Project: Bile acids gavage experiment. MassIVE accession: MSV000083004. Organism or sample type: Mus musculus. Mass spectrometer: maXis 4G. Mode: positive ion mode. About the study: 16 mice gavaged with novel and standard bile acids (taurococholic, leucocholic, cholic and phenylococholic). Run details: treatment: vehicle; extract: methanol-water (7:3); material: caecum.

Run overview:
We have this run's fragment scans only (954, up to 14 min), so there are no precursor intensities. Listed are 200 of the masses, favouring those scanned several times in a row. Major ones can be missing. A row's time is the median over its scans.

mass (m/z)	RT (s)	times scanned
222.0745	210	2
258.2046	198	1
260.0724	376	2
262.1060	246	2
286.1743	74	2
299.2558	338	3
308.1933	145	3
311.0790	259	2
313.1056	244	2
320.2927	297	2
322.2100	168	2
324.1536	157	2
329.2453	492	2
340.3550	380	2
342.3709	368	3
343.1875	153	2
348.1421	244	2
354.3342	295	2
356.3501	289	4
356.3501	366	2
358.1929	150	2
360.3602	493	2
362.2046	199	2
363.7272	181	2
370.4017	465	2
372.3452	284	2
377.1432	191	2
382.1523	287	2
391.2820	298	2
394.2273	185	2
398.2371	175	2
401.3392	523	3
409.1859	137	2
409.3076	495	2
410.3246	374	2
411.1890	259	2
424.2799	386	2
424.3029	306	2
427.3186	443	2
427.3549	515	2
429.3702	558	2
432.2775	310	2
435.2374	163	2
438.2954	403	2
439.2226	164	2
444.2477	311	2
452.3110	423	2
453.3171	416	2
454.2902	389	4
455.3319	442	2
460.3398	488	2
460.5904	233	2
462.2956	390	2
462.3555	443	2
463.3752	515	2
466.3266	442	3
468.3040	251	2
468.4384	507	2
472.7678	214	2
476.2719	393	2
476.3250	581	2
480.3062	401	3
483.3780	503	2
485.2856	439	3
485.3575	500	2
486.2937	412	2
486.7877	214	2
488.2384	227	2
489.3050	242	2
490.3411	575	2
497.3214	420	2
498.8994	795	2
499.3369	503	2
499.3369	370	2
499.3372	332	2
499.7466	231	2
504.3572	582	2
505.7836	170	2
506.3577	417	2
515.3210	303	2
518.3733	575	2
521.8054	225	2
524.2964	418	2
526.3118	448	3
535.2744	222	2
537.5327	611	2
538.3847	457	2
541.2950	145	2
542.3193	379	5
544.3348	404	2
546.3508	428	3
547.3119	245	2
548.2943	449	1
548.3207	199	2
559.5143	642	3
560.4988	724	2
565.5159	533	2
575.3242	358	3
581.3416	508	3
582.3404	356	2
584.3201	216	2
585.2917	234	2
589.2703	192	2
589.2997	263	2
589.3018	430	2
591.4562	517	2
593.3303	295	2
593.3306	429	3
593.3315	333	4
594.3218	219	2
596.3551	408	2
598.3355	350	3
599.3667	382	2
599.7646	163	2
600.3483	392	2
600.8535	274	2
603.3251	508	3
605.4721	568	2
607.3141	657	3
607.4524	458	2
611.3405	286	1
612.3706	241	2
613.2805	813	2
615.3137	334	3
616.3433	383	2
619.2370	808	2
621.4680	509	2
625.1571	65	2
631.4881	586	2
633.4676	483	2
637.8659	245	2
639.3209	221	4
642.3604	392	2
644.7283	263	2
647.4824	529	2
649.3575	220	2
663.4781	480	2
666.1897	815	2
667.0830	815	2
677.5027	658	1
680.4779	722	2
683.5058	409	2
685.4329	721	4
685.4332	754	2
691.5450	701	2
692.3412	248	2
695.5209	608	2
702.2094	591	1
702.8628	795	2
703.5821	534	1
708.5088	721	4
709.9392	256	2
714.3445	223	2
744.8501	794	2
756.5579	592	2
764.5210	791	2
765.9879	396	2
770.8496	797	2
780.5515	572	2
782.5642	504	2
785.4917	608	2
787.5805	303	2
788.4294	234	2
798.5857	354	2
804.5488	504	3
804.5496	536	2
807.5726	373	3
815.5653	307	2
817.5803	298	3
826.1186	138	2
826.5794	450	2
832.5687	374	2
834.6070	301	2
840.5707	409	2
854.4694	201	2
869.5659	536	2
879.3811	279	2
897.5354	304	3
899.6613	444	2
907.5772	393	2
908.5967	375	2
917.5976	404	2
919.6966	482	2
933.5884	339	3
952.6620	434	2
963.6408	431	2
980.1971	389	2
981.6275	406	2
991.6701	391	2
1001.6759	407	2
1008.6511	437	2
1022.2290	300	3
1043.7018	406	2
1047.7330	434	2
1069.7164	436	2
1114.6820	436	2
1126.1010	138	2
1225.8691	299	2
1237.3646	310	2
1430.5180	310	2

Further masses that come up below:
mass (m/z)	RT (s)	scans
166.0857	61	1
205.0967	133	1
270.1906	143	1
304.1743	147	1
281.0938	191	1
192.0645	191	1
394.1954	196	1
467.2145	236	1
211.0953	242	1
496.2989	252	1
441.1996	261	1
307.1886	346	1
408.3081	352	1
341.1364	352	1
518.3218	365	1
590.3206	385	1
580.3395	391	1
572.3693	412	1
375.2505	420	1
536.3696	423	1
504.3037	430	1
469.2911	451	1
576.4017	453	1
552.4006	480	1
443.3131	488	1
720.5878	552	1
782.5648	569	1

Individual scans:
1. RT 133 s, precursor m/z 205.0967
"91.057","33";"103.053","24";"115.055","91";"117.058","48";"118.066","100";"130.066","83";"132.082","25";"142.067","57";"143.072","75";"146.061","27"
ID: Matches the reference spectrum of Tryptophan. Formula C11H12N2O2, ion [M+H]+, structure NC(Cc1c[nH]c2ccccc12)C(=O)O. (Organoheterocyclic compounds > Indoles and derivatives)

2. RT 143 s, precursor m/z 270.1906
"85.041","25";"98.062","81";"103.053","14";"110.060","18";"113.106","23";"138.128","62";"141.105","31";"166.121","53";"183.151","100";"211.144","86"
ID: Peaks explained: 211.144 C11H19N2O2+, 183.151 C10H19N2O+. [M+H]+ of C12H23N5O2; a weak lead is cyclo(L-Leu-Arg), CC(C)CC1NC(=O)C(CCCNC(=N)N)NC1=O or something close to it. (p = 0.55) Likely class: Carboxylic acids and derivatives.

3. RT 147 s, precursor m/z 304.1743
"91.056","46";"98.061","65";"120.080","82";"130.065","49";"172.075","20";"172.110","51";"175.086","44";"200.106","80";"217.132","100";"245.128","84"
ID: Assigned product ions: 245.128 C14H17N2O2+, 200.106 C13H14NO+, 120.080 C8H10N+, 98.061 C5H8NO+. [M+H]+ of C15H21N5O2; probably N=C(N)NCCCC1NC(=O)C(Cc2ccccc2)NC1=O or a near isomer. (p = 0.75) Likely class: Carboxylic acids and derivatives.

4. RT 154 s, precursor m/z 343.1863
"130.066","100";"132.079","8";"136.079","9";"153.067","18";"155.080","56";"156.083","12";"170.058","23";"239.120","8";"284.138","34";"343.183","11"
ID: [M+H]+ of C17H22N6O2; a weak lead is NC(N)=NCCCC1NC(=O)C(Cc2c[nH]c3ccccc23)NC1=O or something close to it. (p = 0.58) Likely class: Indoles and derivatives.

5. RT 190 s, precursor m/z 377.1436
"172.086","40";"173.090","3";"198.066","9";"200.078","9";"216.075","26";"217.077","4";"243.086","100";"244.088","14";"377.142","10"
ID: C17H20N4O6, [M+H]+: Riboflavin or an isomer (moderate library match). Cc1cc2nc3c(=O)[nH]c(=O)nc-3n(CC(O)C(O)C(O)CO)c2cc1C. Compound class: Pteridines and derivatives.

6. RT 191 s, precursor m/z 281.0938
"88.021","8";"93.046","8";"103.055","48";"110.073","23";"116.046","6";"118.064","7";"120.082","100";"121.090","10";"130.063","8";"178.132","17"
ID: [M+H]+ of C13H16N2O3S; a weak lead is 3-phenyl-2-(1,3-thiazolidine-4-carbonylamino)propanoic acid, O=C(O)C(Cc1ccccc1)NC(=O)C1CSCN1 or something close to it. (p = 0.65) Likely class: Carboxylic acids and derivatives. A better scan would help confirm this.

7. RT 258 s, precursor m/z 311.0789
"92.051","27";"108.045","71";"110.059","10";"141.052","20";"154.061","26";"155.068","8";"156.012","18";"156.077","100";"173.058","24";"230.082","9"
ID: Tentative: Sulfadimethoxine (C12H14N4O4S, [M+H]+), c1cc(S(=O)(=O)Nc2cc(OC)nc(OC)n2)ccc1N, or a close isomer. The isomer Sulfadoxine (COc1ncnc(NS(=O)(=O)c2ccc(N)cc2)c1OC) fits about as well. Compound class: Benzenoids / Benzene and substituted derivatives.

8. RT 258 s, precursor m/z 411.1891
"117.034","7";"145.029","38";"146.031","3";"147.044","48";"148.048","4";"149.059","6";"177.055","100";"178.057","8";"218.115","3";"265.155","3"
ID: Likely COc1cc(C=CC(=O)NCCCCNC(=O)C=Cc2ccc(O)cc2)ccc1O (C23H26N2O5, [M+H]+). (p = 0.79). Likely class: Cinnamic acids and derivatives.
Ranked candidates for C23H26N2O5 [M+H]+: 79% COc1cc(C=CC(=O)NCCCCNC(=O)C=Cc2ccc(O)cc2)ccc1O; 21% not listed

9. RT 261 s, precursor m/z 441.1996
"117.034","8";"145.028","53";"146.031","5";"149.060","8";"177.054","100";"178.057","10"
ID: [M+H]+ of C24H28N2O6. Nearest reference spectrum Diferuloyl putrescine, COc1cc(C=CC(=O)NCCCCNC(=O)C=Cc2ccc(O)c(OC)c2)ccc1O; the fit is partial, so an isomer is as likely. Class: Benzenoids / Phenols.

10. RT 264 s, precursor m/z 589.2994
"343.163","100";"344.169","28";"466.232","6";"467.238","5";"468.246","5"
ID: Assigned ions: 466.232 C26H32N3O5+, 343.163 C14H23N4O6+. Tentatively C=CC1=C(C)C(CC2=NC(=Cc3[nH]c(CC4NC(=O)C(C)=C4CC)c(C)c3CCC(=O)O)C(CCC(=O)O)=C2C)NC1=O (C33H40N4O6, [M+H]+). (p = 0.55). Likely class: Tetrapyrroles and derivatives.
Ranked candidates for C33H40N4O6 [M+H]+: 55% C=CC1=C(C)C(CC2=NC(=Cc3[nH]c(CC4NC(=O)C(C)=C4CC)c(C)c3CCC(=O)O)C(CCC(=O)O)=C2C)NC1=O; 45% not listed

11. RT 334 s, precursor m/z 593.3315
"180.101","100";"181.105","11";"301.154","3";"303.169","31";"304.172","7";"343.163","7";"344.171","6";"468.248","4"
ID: Tentatively Urobilinogen, CCC1=C(C)C(Cc2[nH]c(Cc3[nH]c(CC4NC(=O)C(C)=C4CC)c(C)c3CCC(=O)O)c(CCC(=O)O)c2C)NC1=O (C33H44N4O6, [M+H]+). (p = 0.65). Likely class: Tetrapyrroles and derivatives.
Ranked candidates for C33H44N4O6 [M+H]+: 65% Urobilinogen, CCC1=C(C)C(Cc2[nH]c(Cc3[nH]c(CC4NC(=O)C(C)=C4CC)c(C)c3CCC(=O)O)c(CCC(=O)O)c2C)NC1=O; 6% CCC1=C(C)C(Cc2[nH]c(Cc3[nH]c(CC4NC(=O)C(CC)=C4C)c(C)c3CCC(=O)O)c(CCC(=O)O)c2C)NC1=O; 29% not listed

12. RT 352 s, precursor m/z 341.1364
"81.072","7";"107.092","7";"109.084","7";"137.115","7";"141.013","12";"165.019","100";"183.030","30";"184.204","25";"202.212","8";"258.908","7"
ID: Assigned product ions: 183.030 C8H7O5+, 165.019 C8H5O4+. [M+H]+ of C20H20O5; probably 8-Prenylnaringenin, CC(C)=CCc1c(O)cc(O)c2c1OC(c1ccc(O)cc1)CC2=O or a near isomer. (p = 0.88). Likely class: Flavonoids.
Ranked candidates for C20H20O5 [M+H]+: 26% 8-Prenylnaringenin, CC(C)=CCc1c(O)cc(O)c2c1OC(c1ccc(O)cc1)CC2=O; 16% CC(C)=CCc1c(O)cc2c(c1O)C(=O)CC(c1cccc(O)c1)O2; 9% CC(C)=CCc1c(O)cc2c(c1O)C(=O)CC(c1ccccc1O)O2; 5% 6-Prenylnaringenin, CC(C)=CCc1c(O)cc2c(c1O)C(=O)CC(c1ccc(O)cc1)O2; 3% CC(C)=CCc1c(O)cc(O)c2c1OC(c1cccc(O)c1)CC2=O (in silico); 41% not listed

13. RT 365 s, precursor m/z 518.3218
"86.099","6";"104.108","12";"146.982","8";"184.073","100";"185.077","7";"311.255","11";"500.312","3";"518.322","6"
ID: A weak lead: LPC 18:3, C26H48NO7P, [M+H]+. A better scan would help confirm this. (p = 0.55)

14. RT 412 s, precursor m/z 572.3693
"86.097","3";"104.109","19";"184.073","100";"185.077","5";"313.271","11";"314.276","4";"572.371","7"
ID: Level 3: LPC 22:4 | C30H54NO7P | [M+H]+. Double-bond position and branching are not determined.

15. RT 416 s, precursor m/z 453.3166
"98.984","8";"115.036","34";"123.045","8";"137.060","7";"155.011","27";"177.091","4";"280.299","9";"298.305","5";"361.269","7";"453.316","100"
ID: [M+Na]+ of C24H46O6; a weak lead is Sorbitan stearate, CCCCCCCCCCCCCCCCCC(=O)OCC(O)C1OCC(O)C1O or something close to it. (p = 0.56)

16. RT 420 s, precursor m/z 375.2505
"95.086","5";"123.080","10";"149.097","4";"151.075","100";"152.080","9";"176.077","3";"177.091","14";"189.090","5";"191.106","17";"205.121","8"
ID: Tentatively CC(=CCCC1(C)CCc2cc(O)c(C)c(C)c2O1)CCCC(C)C(=O)O (C23H34O4, [M+H]+). (p = 0.57).
Ranked candidates for C23H34O4 [M+H]+: 57% CC(=CCCC1(C)CCc2cc(O)c(C)c(C)c2O1)CCCC(C)C(=O)O; 43% not listed

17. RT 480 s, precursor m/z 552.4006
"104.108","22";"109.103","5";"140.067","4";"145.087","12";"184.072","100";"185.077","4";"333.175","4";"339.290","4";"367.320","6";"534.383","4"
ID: Fragments: 367.320 C23H43O3+, 339.290 C21H39O3+, 145.087 C7H13O3+, 104.108 C5H14NO+. LPC 20:0, C28H58NO7P, [M+H]+; lysophosphatidylcholine by its class-specific fragments. Branching and the place of the chain on the backbone are not determined.

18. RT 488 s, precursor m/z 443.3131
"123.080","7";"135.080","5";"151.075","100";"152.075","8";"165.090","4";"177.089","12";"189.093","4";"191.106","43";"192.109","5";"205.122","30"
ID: Assigned product ions: 205.122 C13H17O2+, 191.106 C12H15O2+, 151.075 C9H11O2+, 123.080 C8H11O+. [M+H]+ of C28H42O4; a weak lead is CC(=CCCC1(C)CCc2c(C)c(O)cc(C)c2O1)CCC=C(C)CCCC(C)C(=O)O or something close to it. (p = 0.51). Likely class: Prenol lipids.
Ranked candidates for C28H42O4 [M+H]+: 8% CC(=CCCC1(C)CCc2c(C)c(O)cc(C)c2O1)CCC=C(C)CCCC(C)C(=O)O; 8% COc1cc(C)c2c(c1)CCC(C)(CCC=C(C)CCC=C(C)CCCC(C)C(=O)O)O2; 7% CC(=CCCC1(C)CCc2cc(O)c(C)c(C)c2O1)CCC=C(C)CCCC(C)C(=O)O (in silico); 4% COC(=O)C(C)CCCC(C)=CCCC(C)=CCCC1(C)CCc2cc(O)cc(C)c2O1; 73% not listed

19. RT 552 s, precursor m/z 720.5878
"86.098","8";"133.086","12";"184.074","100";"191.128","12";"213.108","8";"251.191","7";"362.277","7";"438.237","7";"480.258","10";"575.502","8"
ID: [M+H]+ of PC O-32:0, C40H82NO7P (rule-based lipid annotation). Sum composition; the individual chains are not resolved.

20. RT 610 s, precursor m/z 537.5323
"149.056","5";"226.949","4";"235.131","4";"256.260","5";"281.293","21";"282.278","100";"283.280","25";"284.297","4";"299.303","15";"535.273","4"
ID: [M+H]+ of C34H68N2O2; a weak lead is N-[2-(hexadecanoylamino)ethyl]hexadecanamide, CCCCCCCCCCCCCCCC(=O)NCCNC(=O)CCCCCCCCCCCCCCC or something close to it. (p = 0.68) Likely class: Fatty Acyls.

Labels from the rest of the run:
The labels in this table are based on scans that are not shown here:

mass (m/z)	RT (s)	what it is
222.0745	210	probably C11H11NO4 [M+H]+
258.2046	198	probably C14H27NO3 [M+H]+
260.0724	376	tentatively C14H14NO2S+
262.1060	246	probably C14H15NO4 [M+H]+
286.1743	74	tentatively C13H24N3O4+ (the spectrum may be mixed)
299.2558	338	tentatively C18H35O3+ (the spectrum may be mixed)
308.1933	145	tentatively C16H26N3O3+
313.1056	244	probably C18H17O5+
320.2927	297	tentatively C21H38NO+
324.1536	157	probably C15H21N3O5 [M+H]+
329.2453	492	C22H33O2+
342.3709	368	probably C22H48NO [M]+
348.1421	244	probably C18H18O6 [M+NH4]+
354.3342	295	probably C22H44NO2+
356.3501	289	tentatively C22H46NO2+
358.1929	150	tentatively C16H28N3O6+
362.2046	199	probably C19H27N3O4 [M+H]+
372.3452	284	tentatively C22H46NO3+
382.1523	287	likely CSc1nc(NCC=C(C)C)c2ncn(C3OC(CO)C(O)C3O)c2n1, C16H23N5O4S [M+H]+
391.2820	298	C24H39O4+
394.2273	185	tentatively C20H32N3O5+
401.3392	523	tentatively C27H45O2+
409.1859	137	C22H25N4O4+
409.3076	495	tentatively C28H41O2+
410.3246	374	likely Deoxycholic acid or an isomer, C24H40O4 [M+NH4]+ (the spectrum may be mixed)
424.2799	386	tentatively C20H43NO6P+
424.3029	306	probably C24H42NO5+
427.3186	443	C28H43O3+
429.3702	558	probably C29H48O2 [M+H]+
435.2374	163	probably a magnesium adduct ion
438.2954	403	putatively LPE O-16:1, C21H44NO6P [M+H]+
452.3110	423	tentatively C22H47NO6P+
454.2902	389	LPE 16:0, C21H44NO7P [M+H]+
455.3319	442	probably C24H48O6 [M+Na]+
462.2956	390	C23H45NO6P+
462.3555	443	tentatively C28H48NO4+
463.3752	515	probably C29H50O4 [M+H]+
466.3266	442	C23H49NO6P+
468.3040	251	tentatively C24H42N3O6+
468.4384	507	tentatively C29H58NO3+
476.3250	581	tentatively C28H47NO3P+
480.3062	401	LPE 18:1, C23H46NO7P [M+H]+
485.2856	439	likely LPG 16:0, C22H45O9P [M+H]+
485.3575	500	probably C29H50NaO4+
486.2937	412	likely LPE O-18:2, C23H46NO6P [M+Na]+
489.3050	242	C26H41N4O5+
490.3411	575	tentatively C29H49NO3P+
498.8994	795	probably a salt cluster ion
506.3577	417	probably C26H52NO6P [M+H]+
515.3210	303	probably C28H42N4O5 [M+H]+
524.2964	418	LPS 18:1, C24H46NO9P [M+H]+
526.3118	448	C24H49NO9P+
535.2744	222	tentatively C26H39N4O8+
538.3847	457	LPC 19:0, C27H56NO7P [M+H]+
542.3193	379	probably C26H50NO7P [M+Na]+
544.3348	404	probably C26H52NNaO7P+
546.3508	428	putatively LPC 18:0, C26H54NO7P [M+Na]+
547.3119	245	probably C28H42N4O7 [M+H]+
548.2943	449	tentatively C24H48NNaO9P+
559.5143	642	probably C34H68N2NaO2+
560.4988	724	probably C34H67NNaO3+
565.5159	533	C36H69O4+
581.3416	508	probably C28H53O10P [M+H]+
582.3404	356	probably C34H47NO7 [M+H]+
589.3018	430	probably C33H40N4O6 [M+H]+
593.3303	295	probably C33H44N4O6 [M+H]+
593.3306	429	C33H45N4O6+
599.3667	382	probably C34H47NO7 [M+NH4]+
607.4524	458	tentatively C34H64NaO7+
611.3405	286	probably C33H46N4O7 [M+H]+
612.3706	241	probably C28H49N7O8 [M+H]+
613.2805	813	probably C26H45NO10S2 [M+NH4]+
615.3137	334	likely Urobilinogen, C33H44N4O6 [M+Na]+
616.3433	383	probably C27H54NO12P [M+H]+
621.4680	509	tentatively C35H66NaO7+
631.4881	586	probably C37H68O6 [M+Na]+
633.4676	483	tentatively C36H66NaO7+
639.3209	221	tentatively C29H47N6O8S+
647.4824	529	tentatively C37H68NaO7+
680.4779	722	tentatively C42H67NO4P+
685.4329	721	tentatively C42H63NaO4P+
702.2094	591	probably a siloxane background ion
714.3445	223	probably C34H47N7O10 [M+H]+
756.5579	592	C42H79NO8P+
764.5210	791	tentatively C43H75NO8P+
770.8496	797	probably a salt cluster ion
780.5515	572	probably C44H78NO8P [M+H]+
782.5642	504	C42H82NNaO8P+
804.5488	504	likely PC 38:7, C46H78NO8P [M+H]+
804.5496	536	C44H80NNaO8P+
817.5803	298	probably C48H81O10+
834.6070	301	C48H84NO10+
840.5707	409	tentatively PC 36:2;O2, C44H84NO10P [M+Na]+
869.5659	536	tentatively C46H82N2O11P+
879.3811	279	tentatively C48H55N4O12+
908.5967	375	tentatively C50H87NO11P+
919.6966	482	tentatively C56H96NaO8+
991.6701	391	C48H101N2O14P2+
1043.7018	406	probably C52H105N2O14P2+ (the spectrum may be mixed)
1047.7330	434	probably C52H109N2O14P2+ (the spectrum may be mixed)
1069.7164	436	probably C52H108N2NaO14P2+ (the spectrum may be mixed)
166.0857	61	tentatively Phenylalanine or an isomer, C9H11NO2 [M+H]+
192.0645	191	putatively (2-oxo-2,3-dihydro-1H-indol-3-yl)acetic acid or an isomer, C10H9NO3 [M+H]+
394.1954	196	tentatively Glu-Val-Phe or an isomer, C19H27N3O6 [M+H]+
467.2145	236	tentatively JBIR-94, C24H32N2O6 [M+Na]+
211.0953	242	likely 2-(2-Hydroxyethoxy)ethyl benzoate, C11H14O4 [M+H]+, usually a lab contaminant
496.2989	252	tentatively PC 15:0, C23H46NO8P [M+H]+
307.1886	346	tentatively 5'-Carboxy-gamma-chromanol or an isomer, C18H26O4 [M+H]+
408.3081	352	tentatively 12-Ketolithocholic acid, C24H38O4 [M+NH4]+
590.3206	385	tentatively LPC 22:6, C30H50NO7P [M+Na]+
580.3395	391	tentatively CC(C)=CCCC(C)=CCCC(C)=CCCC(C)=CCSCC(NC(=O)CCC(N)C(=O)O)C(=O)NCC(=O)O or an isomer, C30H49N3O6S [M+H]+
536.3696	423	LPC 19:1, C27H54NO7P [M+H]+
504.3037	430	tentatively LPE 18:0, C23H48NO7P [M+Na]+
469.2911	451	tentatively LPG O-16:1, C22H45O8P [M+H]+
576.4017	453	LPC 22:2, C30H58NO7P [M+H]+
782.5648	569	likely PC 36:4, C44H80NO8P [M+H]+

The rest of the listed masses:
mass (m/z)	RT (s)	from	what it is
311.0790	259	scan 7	tentatively Sulfadimethoxine or an isomer, C12H14N4O4S [M+H]+, often an added standard
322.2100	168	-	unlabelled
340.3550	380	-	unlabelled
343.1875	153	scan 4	tentatively NC(N)=NCCCC1NC(=O)C(Cc2c[nH]c3ccccc23)NC1=O or an isomer, C17H22N6O2 [M+H]+
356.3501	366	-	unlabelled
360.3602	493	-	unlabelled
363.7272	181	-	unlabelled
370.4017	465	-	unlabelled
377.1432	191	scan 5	tentatively Riboflavin or an isomer, C17H20N4O6 [M+H]+
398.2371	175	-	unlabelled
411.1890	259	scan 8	likely COc1cc(C=CC(=O)NCCCCNC(=O)C=Cc2ccc(O)cc2)ccc1O, C23H26N2O5 [M+H]+
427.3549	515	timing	probably [M+H-2H2O]+ of the molecule that gives 463.3752 (C29H50O4)
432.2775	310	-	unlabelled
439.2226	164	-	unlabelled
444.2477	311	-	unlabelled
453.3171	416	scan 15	tentatively Sorbitan stearate or an isomer, C24H46O6 [M+Na]+, usually a lab contaminant
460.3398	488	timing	probably [M+NH4]+ of the molecule that gives 443.3131 (C28H42O4)
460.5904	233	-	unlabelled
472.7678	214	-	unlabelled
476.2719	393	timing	probably [M+Na]+ of the molecule that gives 454.2902 (LPE 16:0)
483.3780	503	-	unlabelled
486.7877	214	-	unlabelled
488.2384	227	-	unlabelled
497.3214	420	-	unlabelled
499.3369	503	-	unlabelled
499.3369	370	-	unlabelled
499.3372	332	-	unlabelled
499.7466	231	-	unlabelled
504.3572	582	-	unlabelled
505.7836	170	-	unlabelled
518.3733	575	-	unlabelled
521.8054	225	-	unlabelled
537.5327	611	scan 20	tentatively N-[2-(hexadecanoylamino)ethyl]hexadecanamide or an isomer, C34H68N2O2 [M+H]+, usually a lab contaminant
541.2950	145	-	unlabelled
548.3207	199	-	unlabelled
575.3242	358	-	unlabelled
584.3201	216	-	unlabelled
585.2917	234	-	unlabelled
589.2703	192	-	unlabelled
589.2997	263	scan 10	tentatively C=CC1=C(C)C(CC2=NC(=Cc3[nH]c(CC4NC(=O)C(C)=C4CC)c(C)c3CCC(=O)O)C(CCC(=O)O)=C2C)NC1=O, C33H40N4O6 [M+H]+
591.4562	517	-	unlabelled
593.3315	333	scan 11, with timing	probably [M+H]+ of the molecule that gives 615.3137 (likely Urobilinogen)
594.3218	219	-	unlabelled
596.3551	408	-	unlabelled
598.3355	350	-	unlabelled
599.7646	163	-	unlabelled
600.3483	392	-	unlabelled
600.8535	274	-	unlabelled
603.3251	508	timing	probably [M+Na]+ of the molecule that gives 581.3416 (C28H53O10P)
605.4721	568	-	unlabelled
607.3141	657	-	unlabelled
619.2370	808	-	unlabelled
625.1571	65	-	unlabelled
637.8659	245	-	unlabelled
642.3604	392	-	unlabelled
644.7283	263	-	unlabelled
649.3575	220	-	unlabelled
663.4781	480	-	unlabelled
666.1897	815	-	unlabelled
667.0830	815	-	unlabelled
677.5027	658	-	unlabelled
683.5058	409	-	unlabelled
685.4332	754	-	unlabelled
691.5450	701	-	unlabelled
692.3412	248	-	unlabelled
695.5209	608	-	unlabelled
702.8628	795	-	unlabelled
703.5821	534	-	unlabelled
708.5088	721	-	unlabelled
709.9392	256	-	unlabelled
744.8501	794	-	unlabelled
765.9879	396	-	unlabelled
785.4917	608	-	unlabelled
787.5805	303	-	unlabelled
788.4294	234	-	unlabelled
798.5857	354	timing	probably [2M+NH4]+ of the molecule that gives 408.3081 (tentatively 12-Ketolithocholic acid)
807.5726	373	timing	probably [2M+Na]+ of the molecule that gives 410.3246 (likely Deoxycholic acid or an isomer)
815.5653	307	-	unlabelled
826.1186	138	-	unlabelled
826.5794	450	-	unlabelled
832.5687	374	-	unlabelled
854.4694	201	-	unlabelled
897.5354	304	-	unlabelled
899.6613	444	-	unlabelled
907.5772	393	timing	probably [2M+H]+ of the molecule that gives 454.2902 (LPE 16:0)
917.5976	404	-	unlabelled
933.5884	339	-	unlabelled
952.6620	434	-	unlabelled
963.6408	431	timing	probably [2M+H]+ of the molecule that gives 504.3037 (tentatively LPE 18:0)
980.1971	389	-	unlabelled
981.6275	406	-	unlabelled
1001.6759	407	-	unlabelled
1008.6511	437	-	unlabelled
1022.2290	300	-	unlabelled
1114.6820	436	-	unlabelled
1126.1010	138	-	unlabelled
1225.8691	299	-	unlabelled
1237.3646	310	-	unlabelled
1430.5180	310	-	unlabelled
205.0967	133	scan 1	putatively Tryptophan, C11H12N2O2 [M+H]+
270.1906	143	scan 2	tentatively cyclo(L-Leu-Arg) or an isomer, C12H23N5O2 [M+H]+
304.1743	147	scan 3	likely N=C(N)NCCCC1NC(=O)C(Cc2ccccc2)NC1=O or an isomer, C15H21N5O2 [M+H]+
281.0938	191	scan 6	tentatively 3-phenyl-2-(1,3-thiazolidine-4-carbonylamino)propanoic acid or an isomer, C13H16N2O3S [M+H]+
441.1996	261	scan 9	tentatively Diferuloyl putrescine or an isomer, C24H28N2O6 [M+H]+
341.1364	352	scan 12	likely 8-Prenylnaringenin or an isomer, C20H20O5 [M+H]+
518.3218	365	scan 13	tentatively LPC 18:3, C26H48NO7P [M+H]+
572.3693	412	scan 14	LPC 22:4, C30H54NO7P [M+H]+
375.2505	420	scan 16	tentatively CC(=CCCC1(C)CCc2cc(O)c(C)c(C)c2O1)CCCC(C)C(=O)O, C23H34O4 [M+H]+
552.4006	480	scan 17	LPC 20:0, C28H58NO7P [M+H]+
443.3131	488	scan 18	tentatively CC(=CCCC1(C)CCc2c(C)c(O)cc(C)c2O1)CCC=C(C)CCCC(C)C(=O)O or an isomer, C28H42O4 [M+H]+
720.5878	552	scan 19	PC O-32:0, C40H82NO7P [M+H]+

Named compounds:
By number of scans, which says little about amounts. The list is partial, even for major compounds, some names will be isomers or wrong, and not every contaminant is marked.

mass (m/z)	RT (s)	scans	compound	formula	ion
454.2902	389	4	LPE 16:0	C21H44NO7P	[M+H]+
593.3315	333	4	likely Urobilinogen	C33H44N4O6	probably [M+H]+
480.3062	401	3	LPE 18:1	C23H46NO7P	[M+H]+
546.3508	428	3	putatively LPC 18:0	C26H54NO7P	[M+Na]+
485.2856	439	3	likely LPG 16:0	C22H45O9P	[M+H]+
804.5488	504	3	likely PC 38:7	C46H78NO8P	[M+H]+
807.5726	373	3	likely Deoxycholic acid or an isomer (the spectrum may be mixed)	C24H40O4	probably [2M+Na]+
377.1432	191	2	tentatively Riboflavin or an isomer	C17H20N4O6	[M+H]+
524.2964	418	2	LPS 18:1	C24H46NO9P	[M+H]+
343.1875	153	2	tentatively NC(N)=NCCCC1NC(=O)C(Cc2c[nH]c3ccccc23)NC1=O or an isomer	C17H22N6O2	[M+H]+
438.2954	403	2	putatively LPE O-16:1	C21H44NO6P	[M+H]+
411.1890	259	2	likely COc1cc(C=CC(=O)NCCCCNC(=O)C=Cc2ccc(O)cc2)ccc1O	C23H26N2O5	[M+H]+
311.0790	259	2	tentatively Sulfadimethoxine or an isomer, often an added standard	C12H14N4O4S	[M+H]+
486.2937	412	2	likely LPE O-18:2	C23H46NO6P	[M+Na]+
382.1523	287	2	likely CSc1nc(NCC=C(C)C)c2ncn(C3OC(CO)C(O)C3O)c2n1	C16H23N5O4S	[M+H]+
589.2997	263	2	tentatively C=CC1=C(C)C(CC2=NC(=Cc3[nH]c(CC4NC(=O)C(C)=C4CC)c(C)c3CCC(=O)O)C(CCC(=O)O)=C2C)NC1=O	C33H40N4O6	[M+H]+
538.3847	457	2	LPC 19:0	C27H56NO7P	[M+H]+
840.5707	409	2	tentatively PC 36:2;O2	C44H84NO10P	[M+Na]+
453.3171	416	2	tentatively Sorbitan stearate or an isomer, usually a lab contaminant	C24H46O6	[M+Na]+
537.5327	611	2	tentatively N-[2-(hexadecanoylamino)ethyl]hexadecanamide or an isomer, usually a lab contaminant	C34H68N2O2	[M+H]+
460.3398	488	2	tentatively CC(=CCCC1(C)CCc2c(C)c(O)cc(C)c2O1)CCC=C(C)CCCC(C)C(=O)O or an isomer	C28H42O4	probably [M+NH4]+
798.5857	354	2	tentatively 12-Ketolithocholic acid	C24H38O4	probably [2M+NH4]+
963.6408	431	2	tentatively LPE 18:0	C23H48NO7P	probably [2M+H]+
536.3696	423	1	LPC 19:1	C27H54NO7P	[M+H]+
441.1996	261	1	tentatively Diferuloyl putrescine or an isomer	C24H28N2O6	[M+H]+
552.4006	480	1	LPC 20:0	C28H58NO7P	[M+H]+
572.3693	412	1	LPC 22:4	C30H54NO7P	[M+H]+
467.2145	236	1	tentatively JBIR-94	C24H32N2O6	[M+Na]+
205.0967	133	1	putatively Tryptophan	C11H12N2O2	[M+H]+
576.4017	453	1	LPC 22:2	C30H58NO7P	[M+H]+
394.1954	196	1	tentatively Glu-Val-Phe or an isomer	C19H27N3O6	[M+H]+
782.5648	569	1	likely PC 36:4	C44H80NO8P	[M+H]+
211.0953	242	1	likely 2-(2-Hydroxyethoxy)ethyl benzoate, usually a lab contaminant	C11H14O4	[M+H]+
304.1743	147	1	likely N=C(N)NCCCC1NC(=O)C(Cc2ccccc2)NC1=O or an isomer	C15H21N5O2	[M+H]+
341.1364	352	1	likely 8-Prenylnaringenin or an isomer	C20H20O5	[M+H]+
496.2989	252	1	tentatively PC 15:0	C23H46NO8P	[M+H]+
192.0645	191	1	putatively (2-oxo-2,3-dihydro-1H-indol-3-yl)acetic acid or an isomer	C10H9NO3	[M+H]+
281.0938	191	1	tentatively 3-phenyl-2-(1,3-thiazolidine-4-carbonylamino)propanoic acid or an isomer	C13H16N2O3S	[M+H]+
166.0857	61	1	tentatively Phenylalanine or an isomer	C9H11NO2	[M+H]+
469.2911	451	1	tentatively LPG O-16:1	C22H45O8P	[M+H]+
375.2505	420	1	tentatively CC(=CCCC1(C)CCc2cc(O)c(C)c(C)c2O1)CCCC(C)C(=O)O	C23H34O4	[M+H]+
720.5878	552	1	PC O-32:0	C40H82NO7P	[M+H]+
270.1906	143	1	tentatively cyclo(L-Leu-Arg) or an isomer	C12H23N5O2	[M+H]+
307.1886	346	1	tentatively 5'-Carboxy-gamma-chromanol or an isomer	C18H26O4	[M+H]+
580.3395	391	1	tentatively CC(C)=CCCC(C)=CCCC(C)=CCCC(C)=CCSCC(NC(=O)CCC(N)C(=O)O)C(=O)NCC(=O)O or an isomer	C30H49N3O6S	[M+H]+
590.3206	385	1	tentatively LPC 22:6	C30H50NO7P	[M+Na]+
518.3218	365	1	tentatively LPC 18:3	C26H48NO7P	[M+H]+